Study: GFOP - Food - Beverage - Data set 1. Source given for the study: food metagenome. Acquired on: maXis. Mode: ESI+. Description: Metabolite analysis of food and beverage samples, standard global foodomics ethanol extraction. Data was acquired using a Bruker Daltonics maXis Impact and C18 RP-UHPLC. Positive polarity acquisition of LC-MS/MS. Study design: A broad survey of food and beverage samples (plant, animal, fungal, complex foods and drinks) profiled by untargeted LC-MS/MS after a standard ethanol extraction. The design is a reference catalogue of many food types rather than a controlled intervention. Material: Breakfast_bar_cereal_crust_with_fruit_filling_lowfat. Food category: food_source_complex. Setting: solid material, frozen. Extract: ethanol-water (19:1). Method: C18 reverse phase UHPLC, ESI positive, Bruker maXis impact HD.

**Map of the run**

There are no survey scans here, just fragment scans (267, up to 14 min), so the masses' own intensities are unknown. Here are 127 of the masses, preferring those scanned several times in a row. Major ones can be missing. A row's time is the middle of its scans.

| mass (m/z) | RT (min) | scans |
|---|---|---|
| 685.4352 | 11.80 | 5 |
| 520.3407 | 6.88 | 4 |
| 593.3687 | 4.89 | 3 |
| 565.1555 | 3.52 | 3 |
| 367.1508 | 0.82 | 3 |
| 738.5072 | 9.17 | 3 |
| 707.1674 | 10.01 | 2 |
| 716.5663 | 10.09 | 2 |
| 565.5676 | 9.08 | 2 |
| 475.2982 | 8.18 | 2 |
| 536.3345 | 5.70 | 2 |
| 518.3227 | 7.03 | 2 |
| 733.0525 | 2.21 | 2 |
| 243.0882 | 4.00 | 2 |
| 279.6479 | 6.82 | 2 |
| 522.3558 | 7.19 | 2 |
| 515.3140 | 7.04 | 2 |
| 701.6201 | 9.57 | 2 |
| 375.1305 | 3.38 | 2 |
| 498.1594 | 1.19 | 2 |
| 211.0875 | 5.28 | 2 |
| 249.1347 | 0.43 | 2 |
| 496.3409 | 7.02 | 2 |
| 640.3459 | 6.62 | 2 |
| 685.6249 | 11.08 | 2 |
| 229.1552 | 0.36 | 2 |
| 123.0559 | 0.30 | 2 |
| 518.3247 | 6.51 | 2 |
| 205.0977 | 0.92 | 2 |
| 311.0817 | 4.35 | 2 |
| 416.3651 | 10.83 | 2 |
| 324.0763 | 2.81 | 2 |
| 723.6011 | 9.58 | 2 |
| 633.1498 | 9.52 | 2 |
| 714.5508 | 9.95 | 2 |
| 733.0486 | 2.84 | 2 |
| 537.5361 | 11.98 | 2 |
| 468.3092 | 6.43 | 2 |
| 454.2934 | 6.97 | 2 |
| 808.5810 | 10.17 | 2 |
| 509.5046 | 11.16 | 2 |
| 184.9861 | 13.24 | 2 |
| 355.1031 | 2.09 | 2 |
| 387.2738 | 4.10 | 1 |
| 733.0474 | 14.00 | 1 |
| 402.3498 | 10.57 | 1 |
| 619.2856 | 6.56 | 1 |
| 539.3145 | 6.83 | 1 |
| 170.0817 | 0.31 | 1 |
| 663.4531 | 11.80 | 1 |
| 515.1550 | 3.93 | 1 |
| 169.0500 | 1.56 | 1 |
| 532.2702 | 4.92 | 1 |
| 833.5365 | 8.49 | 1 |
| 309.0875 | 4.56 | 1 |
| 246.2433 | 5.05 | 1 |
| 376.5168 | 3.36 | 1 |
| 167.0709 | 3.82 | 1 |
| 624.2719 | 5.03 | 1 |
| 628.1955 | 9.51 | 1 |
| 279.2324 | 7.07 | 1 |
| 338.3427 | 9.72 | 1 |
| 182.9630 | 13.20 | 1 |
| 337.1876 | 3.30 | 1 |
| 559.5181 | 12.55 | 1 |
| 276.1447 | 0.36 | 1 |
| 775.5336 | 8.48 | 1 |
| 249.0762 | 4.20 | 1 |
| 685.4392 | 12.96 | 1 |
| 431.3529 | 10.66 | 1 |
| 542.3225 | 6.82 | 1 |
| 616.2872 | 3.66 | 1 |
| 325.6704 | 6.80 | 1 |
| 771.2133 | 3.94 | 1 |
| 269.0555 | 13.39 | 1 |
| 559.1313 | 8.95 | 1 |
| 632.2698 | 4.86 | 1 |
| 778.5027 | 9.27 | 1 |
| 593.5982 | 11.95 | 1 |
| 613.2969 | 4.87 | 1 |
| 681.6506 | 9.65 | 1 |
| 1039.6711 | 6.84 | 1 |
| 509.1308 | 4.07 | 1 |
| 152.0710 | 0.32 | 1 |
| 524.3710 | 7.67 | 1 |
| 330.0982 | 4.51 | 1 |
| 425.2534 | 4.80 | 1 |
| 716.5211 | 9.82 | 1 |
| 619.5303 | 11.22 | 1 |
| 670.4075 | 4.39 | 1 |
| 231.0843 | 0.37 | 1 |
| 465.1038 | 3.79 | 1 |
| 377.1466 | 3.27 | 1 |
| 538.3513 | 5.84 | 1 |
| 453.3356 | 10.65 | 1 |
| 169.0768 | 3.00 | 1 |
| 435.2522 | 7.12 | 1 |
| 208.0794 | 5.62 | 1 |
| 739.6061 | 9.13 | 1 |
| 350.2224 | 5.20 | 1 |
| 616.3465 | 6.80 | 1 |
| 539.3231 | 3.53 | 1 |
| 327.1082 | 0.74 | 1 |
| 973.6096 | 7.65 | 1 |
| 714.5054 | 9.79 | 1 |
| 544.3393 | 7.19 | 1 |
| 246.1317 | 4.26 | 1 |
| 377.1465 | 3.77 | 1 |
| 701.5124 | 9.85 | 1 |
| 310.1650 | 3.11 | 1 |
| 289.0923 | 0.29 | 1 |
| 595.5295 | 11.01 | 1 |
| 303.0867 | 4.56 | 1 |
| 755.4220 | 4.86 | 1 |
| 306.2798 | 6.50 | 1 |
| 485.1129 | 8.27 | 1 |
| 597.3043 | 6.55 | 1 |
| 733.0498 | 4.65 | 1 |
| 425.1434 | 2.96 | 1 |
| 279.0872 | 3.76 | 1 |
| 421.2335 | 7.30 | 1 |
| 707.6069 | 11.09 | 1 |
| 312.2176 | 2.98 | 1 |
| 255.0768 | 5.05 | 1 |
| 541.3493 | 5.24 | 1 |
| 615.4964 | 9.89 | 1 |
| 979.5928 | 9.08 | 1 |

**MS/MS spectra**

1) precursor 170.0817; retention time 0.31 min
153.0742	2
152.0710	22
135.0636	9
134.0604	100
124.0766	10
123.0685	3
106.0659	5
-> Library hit: pyridoxine; C8H11NO3; [M+H]+; Cc1ncc(CO)c(CO)c1O. (Pyridines and derivatives).
Assigned peaks:
- 106.0659: C7H8N+ (CH2O2 + H2O lost)
- 124.0766: C7H10NO+ (CH2O2 lost)
- 134.0604: C8H8NO+ (2 H2O lost)
- 152.0710: C8H10NO2+ (H2O lost)

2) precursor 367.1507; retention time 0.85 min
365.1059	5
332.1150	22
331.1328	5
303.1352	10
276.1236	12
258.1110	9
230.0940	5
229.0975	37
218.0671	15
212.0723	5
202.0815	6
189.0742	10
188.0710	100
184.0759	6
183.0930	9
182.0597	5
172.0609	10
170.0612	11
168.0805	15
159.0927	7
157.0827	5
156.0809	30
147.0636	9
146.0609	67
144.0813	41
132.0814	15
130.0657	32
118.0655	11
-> Tentative: 1-beta-D-Glucopyranosyl-L-tryptophan (C17H22N2O7, [M+H]+), NC(Cc1cn(C2OC(CO)C(O)C(O)C2O)c2ccccc12)C(=O)O, or a close isomer. Belongs to Nucleosides, nucleotides, and analogues > Nucleoside and nucleotide analogues.
Assigned peaks:
- 118.0655: C8H8N+
- 130.0657: C9H8N+
- 132.0814: C9H10N+
- 144.0813: C10H10N+
- 146.0609: C9H8NO+
- 156.0809: C11H10N+
- 159.0927: C10H11N2+
- 170.0612: C11H8NO+
- 172.0609: C7H10NO4+
- 183.0930: C12H11N2+
- 184.0759: C12H10NO+
- 188.0710: C11H10NO2+
- 218.0671: C8H12NO6+
- 229.0975: C13H13N2O2+
- 276.1236: C15H18NO4+ (C2H5NO3 lost)
- 303.1352: C16H19N2O4+ (CH2O2 + H2O lost)
- 332.1150: C17H18NO6+ (H2O + NH3 lost)

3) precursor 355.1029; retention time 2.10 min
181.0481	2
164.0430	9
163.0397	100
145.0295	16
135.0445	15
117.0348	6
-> Chlorogenic Acid, C16H18O9, [M+H]+, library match (level 2). SMILES O=C(C=Cc1ccc(O)c(O)c1)OC1CC(O)(C(=O)O)CC(O)C1O Alternative with the same formula: Cryptochlorogenic acid (O=C(C=Cc1ccc(O)c(O)c1)OC1C(O)CC(O)(C(=O)O)CC1O). (Organooxygen compounds).
Assigned peaks:
- 117.0348: C8H5O+
- 135.0445: C8H7O2+
- 145.0295: C9H5O2+
- 163.0397: C9H7O3+

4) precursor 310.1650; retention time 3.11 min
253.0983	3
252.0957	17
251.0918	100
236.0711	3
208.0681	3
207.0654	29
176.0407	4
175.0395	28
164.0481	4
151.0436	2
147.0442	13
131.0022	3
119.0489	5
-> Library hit: Sinapine; C16H24NO5; [M]+; COc1cc(C=CC(=O)OCC[N+](C)(C)C)cc(OC)c1O. Stereochemistry is not determined. Belongs to Cinnamic acids and derivatives.
Assigned peaks:
- 119.0489: C8H7O+
- 147.0442: C9H7O2+ coumaroyl acylium
- 207.0654: C11H11O4+ (*C(=O)C=Cc1cc(OC)c(O)c(OC)c1)
- 251.0918: C13H15O5+ (*CCOC(=O)C=Cc1cc(OC)c(O)c(OC)c1)

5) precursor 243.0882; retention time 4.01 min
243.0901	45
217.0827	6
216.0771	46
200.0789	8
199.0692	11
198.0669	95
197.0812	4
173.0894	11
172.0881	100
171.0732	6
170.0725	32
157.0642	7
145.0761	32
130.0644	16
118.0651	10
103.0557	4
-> [M+H]+ of lumichrome (C12H10N4O2); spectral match. Cc1cc2nc3[nH]c(=O)[nH]c(=O)c3nc2cc1C. Class: Organoheterocyclic compounds > Pteridines and derivatives.
Assigned peaks:
- 103.0557: C8H7+
- 118.0651: C8H8N+
- 145.0761: C9H9N2+ (C3H2N2O2 lost)
- 170.0725: C10H8N3+ (C2H3NO2 lost)
- 172.0881: C10H10N3+ (C2HNO2 lost)
- 198.0669: C11H8N3O+ (CH3NO lost)
- 216.0771: C11H10N3O2+ (HCN lost)
- 243.0901: precursor

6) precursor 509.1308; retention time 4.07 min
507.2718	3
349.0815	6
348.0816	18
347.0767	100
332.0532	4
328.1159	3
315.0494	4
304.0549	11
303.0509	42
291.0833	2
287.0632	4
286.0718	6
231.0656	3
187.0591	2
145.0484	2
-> [M+H]+ of C23H24O13; probably Syringetin-3-O-glucoside, COc1cc(-c2oc3cc(O)cc(O)c3c(=O)c2OC2OC(CO)C(O)C(O)C2O)cc(OC)c1O or a near isomer. (p = 0.73). Likely class: Flavonoids.
Assigned peaks:
- 303.0509: C15H11O7+
- 347.0767: C17H15O8+
Chance of each structure for C23H24O13 [M+H]+:
- Syringetin-3-O-glucoside, COc1cc(-c2oc3cc(O)cc(O)c3c(=O)c2OC2OC(CO)C(O)C(O)C2O)cc(OC)c1O (0.15)
- not listed (0.85)

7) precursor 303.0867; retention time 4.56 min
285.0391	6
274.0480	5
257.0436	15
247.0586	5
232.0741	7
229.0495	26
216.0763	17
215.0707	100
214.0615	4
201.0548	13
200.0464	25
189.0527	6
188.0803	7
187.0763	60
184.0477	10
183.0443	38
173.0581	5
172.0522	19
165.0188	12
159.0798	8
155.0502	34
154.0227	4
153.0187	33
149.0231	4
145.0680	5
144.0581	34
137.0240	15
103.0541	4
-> Likely COc1cc(C=O)cc(-c2cc(C=O)cc(OC)c2O)c1O (C16H14O6, [M+H]+). (p = 0.71).
Assigned peaks:
- 103.0541: C8H7+
- 137.0240: C7H5O3+
- 144.0581: C10H8O+•
- 153.0187: C7H5O4+
- 155.0502: C11H7O+
- 165.0188: C8H5O4+
- 172.0522: C11H8O2+•
- 183.0443: C12H7O2+
- 187.0763: C12H11O2+
- 201.0548: C12H9O3+
- 215.0707: C13H11O3+ (C3H4O3 lost)
- 229.0495: C13H9O4+ (C3H6O2 lost)
Chance of each structure for C16H14O6 [M+H]+:
- COc1cc(C=O)cc(-c2cc(C=O)cc(OC)c2O)c1O (0.71)
- COc1c(O)cc(C=O)cc1-c1cc(C=O)cc(O)c1OC (0.05)
- not listed (0.24)

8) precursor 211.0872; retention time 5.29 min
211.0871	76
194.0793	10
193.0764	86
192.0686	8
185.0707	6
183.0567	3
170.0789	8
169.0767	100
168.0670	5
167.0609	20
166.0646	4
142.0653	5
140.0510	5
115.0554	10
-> C13H10N2O, seen as [M+H]+. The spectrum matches 1-acetyl beta carboline, CC(=O)c1nccc2c1[nH]c1ccccc12 (MSI level 2). Compound class: Alkaloids and derivatives / Harmala alkaloids.
Assigned peaks:
- 167.0609: C11H7N2+ (C2H4O lost)
- 169.0767: C11H9N2+ (C2H2O lost)
- 193.0764: C13H9N2+ (H2O lost)
- 211.0871: precursor

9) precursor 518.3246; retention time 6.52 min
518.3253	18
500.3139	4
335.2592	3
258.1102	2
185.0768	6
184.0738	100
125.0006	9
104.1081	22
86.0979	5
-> lysophosphatidylcholine; LPC 18:3; C26H48NO7P; [M+H]+.
Assigned peaks:
- 104.1081: C5H14NO+
- 125.0006: C2H6O4P+
- 184.0738: C5H15NO4P+
- 518.3253: precursor

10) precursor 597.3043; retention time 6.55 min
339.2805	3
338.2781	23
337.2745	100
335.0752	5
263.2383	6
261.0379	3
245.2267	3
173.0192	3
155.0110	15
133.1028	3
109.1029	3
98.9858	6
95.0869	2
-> A weak lead: LPI 18:2, C27H49O12P, [M+H]+. (p = 0.67).
Assigned peaks:
- 155.0110: C3H8O5P+
- 263.2383: C18H31O+
- 335.0752: C9H20O11P+
- 337.2745: C21H37O3+

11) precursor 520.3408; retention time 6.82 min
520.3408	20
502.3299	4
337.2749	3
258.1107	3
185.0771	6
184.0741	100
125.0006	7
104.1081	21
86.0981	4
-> lysophosphatidylcholine; LPC 18:2; C26H50NO7P; [M+H]+.
Assigned peaks:
- 104.1081: C5H14NO+
- 125.0006: C2H6O4P+
- 184.0741: C5H15NO4P+
- 502.3299: C26H49NO6P+ (H2O lost)
- 520.3408: precursor

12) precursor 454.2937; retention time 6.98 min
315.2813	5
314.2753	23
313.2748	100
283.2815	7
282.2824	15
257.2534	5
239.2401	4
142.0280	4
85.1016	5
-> LPE 16:0, C21H44NO7P, [M+H]+; lysophosphatidylethanolamine by its class-specific fragments.
Assigned peaks:
- 85.1016: C6H13+
- 313.2748: C19H37O3+

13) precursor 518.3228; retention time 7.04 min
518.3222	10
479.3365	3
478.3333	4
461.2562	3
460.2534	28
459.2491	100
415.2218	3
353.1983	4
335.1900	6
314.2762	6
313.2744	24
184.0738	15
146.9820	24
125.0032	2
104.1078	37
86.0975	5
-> [M+Na]+ of C24H50NO7P. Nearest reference: LPC 16:0; the fit is partial. (lysophosphatidylcholine).
Assigned peaks:
- 86.0975: C5H12N+
- 104.1078: C5H14NO+
- 146.9820: C2H5NaO4P+
- 313.2744: C19H37O3+
- 459.2491: C21H41NaO7P+ (C3H9N lost)
- 518.3222: precursor

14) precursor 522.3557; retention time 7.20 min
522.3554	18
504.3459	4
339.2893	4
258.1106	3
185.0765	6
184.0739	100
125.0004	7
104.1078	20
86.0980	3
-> [M+H]+ of LPC 18:1, C26H52NO7P (rule-based lipid annotation).
Assigned peaks:
- 104.1078: C5H14NO+
- 125.0004: C2H6O4P+
- 184.0739: C5H15NO4P+
- 339.2893: C21H39O3+
- 504.3459: C26H51NO6P+ (H2O lost)
- 522.3554: precursor

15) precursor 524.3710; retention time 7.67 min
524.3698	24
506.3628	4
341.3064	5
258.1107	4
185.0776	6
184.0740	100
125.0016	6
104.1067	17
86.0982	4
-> Level 3: LPC 18:0 | C26H54NO7P | [M+H]+.
Assigned peaks:
- 104.1067: C5H14NO+
- 184.0740: C5H15NO4P+
- 258.1107: C8H21NO6P+
- 341.3064: C21H41O3+
- 524.3698: precursor

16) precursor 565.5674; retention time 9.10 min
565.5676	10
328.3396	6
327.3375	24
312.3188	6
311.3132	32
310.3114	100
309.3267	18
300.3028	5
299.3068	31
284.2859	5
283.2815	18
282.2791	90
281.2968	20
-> [M+H]+ of C36H72N2O2; probably N-[2-(hexadecanoylamino)ethyl]octadecanamide, CCCCCCCCCCCCCCCCCC(=O)NCCNC(=O)CCCCCCCCCCCCCCC or a near isomer. (p = 0.73). Likely class: Fatty Acyls.
Assigned peaks:
- 281.2968: C18H37N2+
- 282.2791: C18H36NO+
- 299.3068: C18H39N2O+
- 309.3267: C20H41N2+
- 310.3114: C20H40NO+
- 327.3375: C20H43N2O+
- 565.5676: precursor

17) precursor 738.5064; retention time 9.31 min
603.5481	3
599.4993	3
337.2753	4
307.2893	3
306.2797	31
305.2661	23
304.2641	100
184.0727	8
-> [M+H]+ of C41H72NO8P; a weak lead is LNAPE 36:5|LNAPE 18:2/N-18:3, CCC=CCC=CCC=CCCCCCCCC(=O)NCCOP(=O)(O)OCC(O)COC(=O)CCCCCCCC=CCC=CCCCCC or something close to it. (p = 0.65). Likely class: Glycerophospholipids.
Assigned peaks:
- 304.2641: C20H34NO+
- 306.2797: C20H36NO+

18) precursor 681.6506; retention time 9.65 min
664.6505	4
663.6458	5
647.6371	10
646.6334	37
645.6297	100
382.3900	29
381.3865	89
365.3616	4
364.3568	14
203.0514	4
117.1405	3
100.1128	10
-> [M+H]+ of C42H84N2O4; a weak lead is CCCCCCC(O)CCCCCCCCCCC(=O)NCCCCCCNC(=O)CCCCCCCCCCC(O)CCCCCC or something close to it. (p = 0.51). Likely class: Fatty Acyls.
Assigned peaks:
- 100.1128: C6H14N+
- 381.3865: C24H49N2O+
- 645.6297: C42H81N2O2+ (2 H2O lost)
- 663.6458: C42H83N2O3+ (H2O lost)

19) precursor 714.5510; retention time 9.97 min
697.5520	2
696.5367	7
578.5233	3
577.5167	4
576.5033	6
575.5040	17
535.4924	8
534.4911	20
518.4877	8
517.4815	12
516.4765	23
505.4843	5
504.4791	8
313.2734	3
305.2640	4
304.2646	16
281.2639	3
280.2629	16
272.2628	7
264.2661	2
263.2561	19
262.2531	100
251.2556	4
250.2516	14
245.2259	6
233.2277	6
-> A weak lead: HexCer 34:2;O3, C40H75NO9, [M+H]+. (p = 0.52).
Assigned peaks:
- 233.2277: C17H29+
- 262.2531: C18H32N+
- 304.2646: C20H34NO+
- 504.4791: C33H62NO2+
- 534.4911: C34H64NO3+
- 575.5040: C37H67O4+
- 576.5033: C36H66NO4+

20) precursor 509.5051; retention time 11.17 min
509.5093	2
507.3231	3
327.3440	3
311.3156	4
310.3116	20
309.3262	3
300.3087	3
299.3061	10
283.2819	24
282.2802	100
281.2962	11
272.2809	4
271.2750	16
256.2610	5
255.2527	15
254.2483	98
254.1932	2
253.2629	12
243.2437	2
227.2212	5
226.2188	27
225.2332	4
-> [M+H]+ of C32H64N2O2; a weak lead is N-[2-(tetradecanoylamino)ethyl]hexadecanamide, CCCCCCCCCCCCCCCC(=O)NCCNC(=O)CCCCCCCCCCCCC or something close to it. (p = 0.50). Likely class: Fatty Acyls.
Assigned peaks:
- 225.2332: C14H29N2+
- 226.2188: C14H28NO+
- 254.2483: C16H32NO+
- 271.2750: C16H35N2O+
- 281.2962: C18H37N2+
- 282.2802: C18H36NO+
- 299.3061: C18H39N2O+
- 310.3116: C20H40NO+
- 509.5093: precursor

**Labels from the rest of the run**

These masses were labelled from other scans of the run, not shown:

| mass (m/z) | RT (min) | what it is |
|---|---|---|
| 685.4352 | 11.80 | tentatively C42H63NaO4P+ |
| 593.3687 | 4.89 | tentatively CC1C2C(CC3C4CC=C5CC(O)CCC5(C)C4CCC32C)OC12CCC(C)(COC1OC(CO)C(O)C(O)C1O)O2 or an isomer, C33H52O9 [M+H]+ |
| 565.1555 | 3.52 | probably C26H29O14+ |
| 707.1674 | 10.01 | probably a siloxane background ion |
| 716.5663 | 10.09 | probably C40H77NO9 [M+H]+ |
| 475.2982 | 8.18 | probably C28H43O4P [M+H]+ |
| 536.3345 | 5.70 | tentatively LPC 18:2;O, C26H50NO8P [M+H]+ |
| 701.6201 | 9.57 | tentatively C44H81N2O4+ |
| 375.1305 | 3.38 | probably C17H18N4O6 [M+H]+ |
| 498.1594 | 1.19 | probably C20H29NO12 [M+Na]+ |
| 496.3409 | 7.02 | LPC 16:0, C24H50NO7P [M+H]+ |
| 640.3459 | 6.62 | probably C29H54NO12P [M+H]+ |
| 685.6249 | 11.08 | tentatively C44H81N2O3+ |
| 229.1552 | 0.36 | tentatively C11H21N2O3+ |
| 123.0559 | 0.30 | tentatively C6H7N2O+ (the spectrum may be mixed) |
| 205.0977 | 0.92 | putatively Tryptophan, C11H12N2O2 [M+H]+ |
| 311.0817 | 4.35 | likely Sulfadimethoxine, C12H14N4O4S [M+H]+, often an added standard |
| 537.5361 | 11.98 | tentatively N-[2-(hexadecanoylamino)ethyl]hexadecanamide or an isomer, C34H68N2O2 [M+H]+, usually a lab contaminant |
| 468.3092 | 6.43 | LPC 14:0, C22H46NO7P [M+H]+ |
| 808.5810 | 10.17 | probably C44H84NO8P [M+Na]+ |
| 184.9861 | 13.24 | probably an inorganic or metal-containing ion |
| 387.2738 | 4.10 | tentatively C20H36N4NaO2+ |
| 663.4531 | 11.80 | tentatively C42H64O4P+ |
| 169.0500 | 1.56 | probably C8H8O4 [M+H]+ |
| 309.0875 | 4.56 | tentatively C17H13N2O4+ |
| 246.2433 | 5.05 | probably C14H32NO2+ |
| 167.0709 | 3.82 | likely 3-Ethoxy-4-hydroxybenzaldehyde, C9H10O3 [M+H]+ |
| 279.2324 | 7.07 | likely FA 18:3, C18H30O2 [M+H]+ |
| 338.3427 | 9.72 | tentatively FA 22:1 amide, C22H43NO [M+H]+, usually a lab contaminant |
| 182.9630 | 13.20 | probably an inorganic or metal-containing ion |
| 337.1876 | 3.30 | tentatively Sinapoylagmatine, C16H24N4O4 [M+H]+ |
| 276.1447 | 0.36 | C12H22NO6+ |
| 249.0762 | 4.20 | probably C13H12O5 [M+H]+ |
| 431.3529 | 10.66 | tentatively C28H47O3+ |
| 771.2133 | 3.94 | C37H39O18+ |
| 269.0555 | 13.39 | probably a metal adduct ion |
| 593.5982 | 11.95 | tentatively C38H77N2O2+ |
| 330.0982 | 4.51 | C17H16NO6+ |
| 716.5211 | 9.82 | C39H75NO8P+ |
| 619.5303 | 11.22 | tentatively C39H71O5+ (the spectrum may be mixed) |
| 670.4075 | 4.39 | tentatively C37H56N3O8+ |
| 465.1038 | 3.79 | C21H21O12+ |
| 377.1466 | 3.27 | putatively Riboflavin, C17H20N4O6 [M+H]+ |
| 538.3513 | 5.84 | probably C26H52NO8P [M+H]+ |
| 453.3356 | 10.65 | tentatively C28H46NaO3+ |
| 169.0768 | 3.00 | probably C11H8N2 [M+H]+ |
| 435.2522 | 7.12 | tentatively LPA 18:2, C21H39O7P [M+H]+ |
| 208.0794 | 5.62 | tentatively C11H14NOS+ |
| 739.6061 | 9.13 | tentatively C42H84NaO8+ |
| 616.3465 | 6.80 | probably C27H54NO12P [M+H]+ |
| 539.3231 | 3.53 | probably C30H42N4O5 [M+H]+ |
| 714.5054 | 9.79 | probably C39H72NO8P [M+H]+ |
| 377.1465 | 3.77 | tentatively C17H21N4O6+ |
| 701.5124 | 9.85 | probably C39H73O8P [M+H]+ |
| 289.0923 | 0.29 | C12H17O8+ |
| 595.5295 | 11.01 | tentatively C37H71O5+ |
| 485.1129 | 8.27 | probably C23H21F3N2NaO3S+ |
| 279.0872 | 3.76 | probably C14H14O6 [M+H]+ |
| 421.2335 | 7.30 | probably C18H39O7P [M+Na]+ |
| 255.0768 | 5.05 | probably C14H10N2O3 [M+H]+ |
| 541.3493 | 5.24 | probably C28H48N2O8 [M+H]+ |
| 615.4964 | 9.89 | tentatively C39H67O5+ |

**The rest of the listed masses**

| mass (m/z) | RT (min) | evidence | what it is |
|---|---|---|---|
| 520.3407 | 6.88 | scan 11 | LPC 18:2, C26H50NO7P [M+H]+ |
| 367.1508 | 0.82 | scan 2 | tentatively 1-beta-D-Glucopyranosyl-L-tryptophan or an isomer, C17H22N2O7 [M+H]+ |
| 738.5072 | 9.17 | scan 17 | tentatively LNAPE 36:5|LNAPE 18:2/N-18:3 or an isomer, C41H72NO8P [M+H]+ |
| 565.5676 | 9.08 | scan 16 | likely N-[2-(hexadecanoylamino)ethyl]octadecanamide or an isomer, C36H72N2O2 [M+H]+, usually a lab contaminant |
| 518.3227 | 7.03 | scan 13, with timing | probably [M+Na]+ of the molecule that gives 496.3409 (LPC 16:0) |
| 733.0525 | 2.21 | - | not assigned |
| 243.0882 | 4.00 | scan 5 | putatively lumichrome, C12H10N4O2 [M+H]+ |
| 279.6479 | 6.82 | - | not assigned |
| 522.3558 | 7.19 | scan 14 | LPC 18:1, C26H52NO7P [M+H]+ |
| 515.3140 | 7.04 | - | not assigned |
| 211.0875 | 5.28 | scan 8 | putatively 1-acetyl beta carboline, C13H10N2O [M+H]+ |
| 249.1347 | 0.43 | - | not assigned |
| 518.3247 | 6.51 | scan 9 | LPC 18:3, C26H48NO7P [M+H]+ |
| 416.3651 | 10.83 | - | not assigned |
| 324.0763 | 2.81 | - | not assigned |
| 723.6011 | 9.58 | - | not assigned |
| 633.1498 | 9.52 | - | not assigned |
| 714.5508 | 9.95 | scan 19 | tentatively HexCer 34:2;O3, C40H75NO9 [M+H]+ |
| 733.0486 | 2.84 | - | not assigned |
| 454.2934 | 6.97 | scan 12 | LPE 16:0, C21H44NO7P [M+H]+ |
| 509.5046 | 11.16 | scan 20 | tentatively N-[2-(tetradecanoylamino)ethyl]hexadecanamide or an isomer, C32H64N2O2 [M+H]+, usually a lab contaminant |
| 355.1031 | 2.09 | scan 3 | putatively Chlorogenic Acid or an isomer, C16H18O9 [M+H]+ |
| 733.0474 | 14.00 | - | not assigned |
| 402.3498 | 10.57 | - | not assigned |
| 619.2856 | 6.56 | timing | probably [M+Na]+ of the molecule that gives 597.3043 (tentatively LPI 18:2) |
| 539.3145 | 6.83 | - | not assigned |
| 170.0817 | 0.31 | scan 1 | putatively pyridoxine, C8H11NO3 [M+H]+ |
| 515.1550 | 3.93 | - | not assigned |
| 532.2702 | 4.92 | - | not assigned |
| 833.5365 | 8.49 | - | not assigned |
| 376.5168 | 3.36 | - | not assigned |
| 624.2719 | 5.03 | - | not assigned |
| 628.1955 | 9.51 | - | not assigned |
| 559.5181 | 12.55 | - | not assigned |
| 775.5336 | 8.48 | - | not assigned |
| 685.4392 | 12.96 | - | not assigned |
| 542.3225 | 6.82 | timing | probably [M+Na]+ of the molecule that gives 520.3407 (LPC 18:2) |
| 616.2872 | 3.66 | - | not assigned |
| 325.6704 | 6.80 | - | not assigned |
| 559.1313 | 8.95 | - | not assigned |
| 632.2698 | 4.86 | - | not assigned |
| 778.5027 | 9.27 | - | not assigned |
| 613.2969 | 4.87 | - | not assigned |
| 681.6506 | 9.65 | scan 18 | tentatively CCCCCCC(O)CCCCCCCCCCC(=O)NCCCCCCNC(=O)CCCCCCCCCCC(O)CCCCCC or an isomer, C42H84N2O4 [M+H]+, usually a lab contaminant |
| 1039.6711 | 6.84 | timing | probably [2M+H]+ of the molecule that gives 520.3407 (LPC 18:2) |
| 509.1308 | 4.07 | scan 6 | likely Syringetin-3-O-glucoside or an isomer, C23H24O13 [M+H]+ |
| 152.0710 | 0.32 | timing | probably [M+H-H2O]+ of the molecule that gives 170.0817 (putatively pyridoxine) |
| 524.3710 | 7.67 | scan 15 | LPC 18:0, C26H54NO7P [M+H]+ |
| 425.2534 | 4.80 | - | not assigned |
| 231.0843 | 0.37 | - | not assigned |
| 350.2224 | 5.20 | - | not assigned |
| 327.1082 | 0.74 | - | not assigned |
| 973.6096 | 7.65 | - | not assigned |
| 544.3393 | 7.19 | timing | probably [M+Na]+ of the molecule that gives 522.3558 (LPC 18:1) |
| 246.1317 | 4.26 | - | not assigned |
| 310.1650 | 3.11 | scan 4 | putatively Sinapine, C16H24NO5 [M]+ |
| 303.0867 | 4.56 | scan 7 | likely COc1cc(C=O)cc(-c2cc(C=O)cc(OC)c2O)c1O, C16H14O6 [M+H]+ |
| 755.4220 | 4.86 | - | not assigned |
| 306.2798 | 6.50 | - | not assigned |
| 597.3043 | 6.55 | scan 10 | tentatively LPI 18:2, C27H49O12P [M+H]+ |
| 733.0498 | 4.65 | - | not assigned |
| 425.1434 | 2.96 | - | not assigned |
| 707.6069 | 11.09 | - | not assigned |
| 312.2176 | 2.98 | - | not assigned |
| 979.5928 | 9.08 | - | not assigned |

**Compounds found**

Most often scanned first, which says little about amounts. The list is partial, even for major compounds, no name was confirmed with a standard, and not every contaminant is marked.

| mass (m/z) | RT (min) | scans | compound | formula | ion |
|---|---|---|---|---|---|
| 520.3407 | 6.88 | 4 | LPC 18:2 | C26H50NO7P | [M+H]+ |
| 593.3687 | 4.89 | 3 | tentatively CC1C2C(CC3C4CC=C5CC(O)CCC5(C)C4CCC32C)OC12CCC(C)(COC1OC(CO)C(O)C(O)C1O)O2 or an isomer | C33H52O9 | [M+H]+ |
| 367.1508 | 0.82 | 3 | tentatively 1-beta-D-Glucopyranosyl-L-tryptophan or an isomer | C17H22N2O7 | [M+H]+ |
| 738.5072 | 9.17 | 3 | tentatively LNAPE 36:5|LNAPE 18:2/N-18:3 or an isomer | C41H72NO8P | [M+H]+ |
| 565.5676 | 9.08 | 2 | likely N-[2-(hexadecanoylamino)ethyl]octadecanamide or an isomer, usually a lab contaminant | C36H72N2O2 | [M+H]+ |
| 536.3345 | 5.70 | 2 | tentatively LPC 18:2;O | C26H50NO8P | [M+H]+ |
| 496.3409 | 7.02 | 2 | LPC 16:0 | C24H50NO7P | [M+H]+ |
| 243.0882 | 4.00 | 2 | putatively lumichrome | C12H10N4O2 | [M+H]+ |
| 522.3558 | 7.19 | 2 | LPC 18:1 | C26H52NO7P | [M+H]+ |
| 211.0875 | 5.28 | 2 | putatively 1-acetyl beta carboline | C13H10N2O | [M+H]+ |
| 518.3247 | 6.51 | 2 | LPC 18:3 | C26H48NO7P | [M+H]+ |
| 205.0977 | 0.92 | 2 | putatively Tryptophan | C11H12N2O2 | [M+H]+ |
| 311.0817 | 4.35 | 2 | likely Sulfadimethoxine, often an added standard | C12H14N4O4S | [M+H]+ |
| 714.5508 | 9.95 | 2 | tentatively HexCer 34:2;O3 | C40H75NO9 | [M+H]+ |
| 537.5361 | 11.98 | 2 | tentatively N-[2-(hexadecanoylamino)ethyl]hexadecanamide or an isomer, usually a lab contaminant | C34H68N2O2 | [M+H]+ |
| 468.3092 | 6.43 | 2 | LPC 14:0 | C22H46NO7P | [M+H]+ |
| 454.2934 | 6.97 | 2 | LPE 16:0 | C21H44NO7P | [M+H]+ |
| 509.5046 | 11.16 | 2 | tentatively N-[2-(tetradecanoylamino)ethyl]hexadecanamide or an isomer, usually a lab contaminant | C32H64N2O2 | [M+H]+ |
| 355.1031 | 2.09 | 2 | putatively Chlorogenic Acid or an isomer | C16H18O9 | [M+H]+ |
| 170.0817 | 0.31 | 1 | putatively pyridoxine | C8H11NO3 | [M+H]+ |
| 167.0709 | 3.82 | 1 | likely 3-Ethoxy-4-hydroxybenzaldehyde | C9H10O3 | [M+H]+ |
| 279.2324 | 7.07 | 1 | likely FA 18:3 | C18H30O2 | [M+H]+ |
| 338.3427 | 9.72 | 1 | tentatively FA 22:1 amide, usually a lab contaminant | C22H43NO | [M+H]+ |
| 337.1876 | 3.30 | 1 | tentatively Sinapoylagmatine | C16H24N4O4 | [M+H]+ |
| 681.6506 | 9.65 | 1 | tentatively CCCCCCC(O)CCCCCCCCCCC(=O)NCCCCCCNC(=O)CCCCCCCCCCC(O)CCCCCC or an isomer, usually a lab contaminant | C42H84N2O4 | [M+H]+ |
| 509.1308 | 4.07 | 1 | likely Syringetin-3-O-glucoside or an isomer | C23H24O13 | [M+H]+ |
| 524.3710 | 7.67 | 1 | LPC 18:0 | C26H54NO7P | [M+H]+ |
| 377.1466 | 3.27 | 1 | putatively Riboflavin | C17H20N4O6 | [M+H]+ |
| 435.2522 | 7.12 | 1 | tentatively LPA 18:2 | C21H39O7P | [M+H]+ |
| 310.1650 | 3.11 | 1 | putatively Sinapine | C16H24NO5 | [M]+ |
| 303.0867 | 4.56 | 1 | likely COc1cc(C=O)cc(-c2cc(C=O)cc(OC)c2O)c1O | C16H14O6 | [M+H]+ |
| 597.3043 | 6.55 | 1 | tentatively LPI 18:2 | C27H49O12P | [M+H]+ |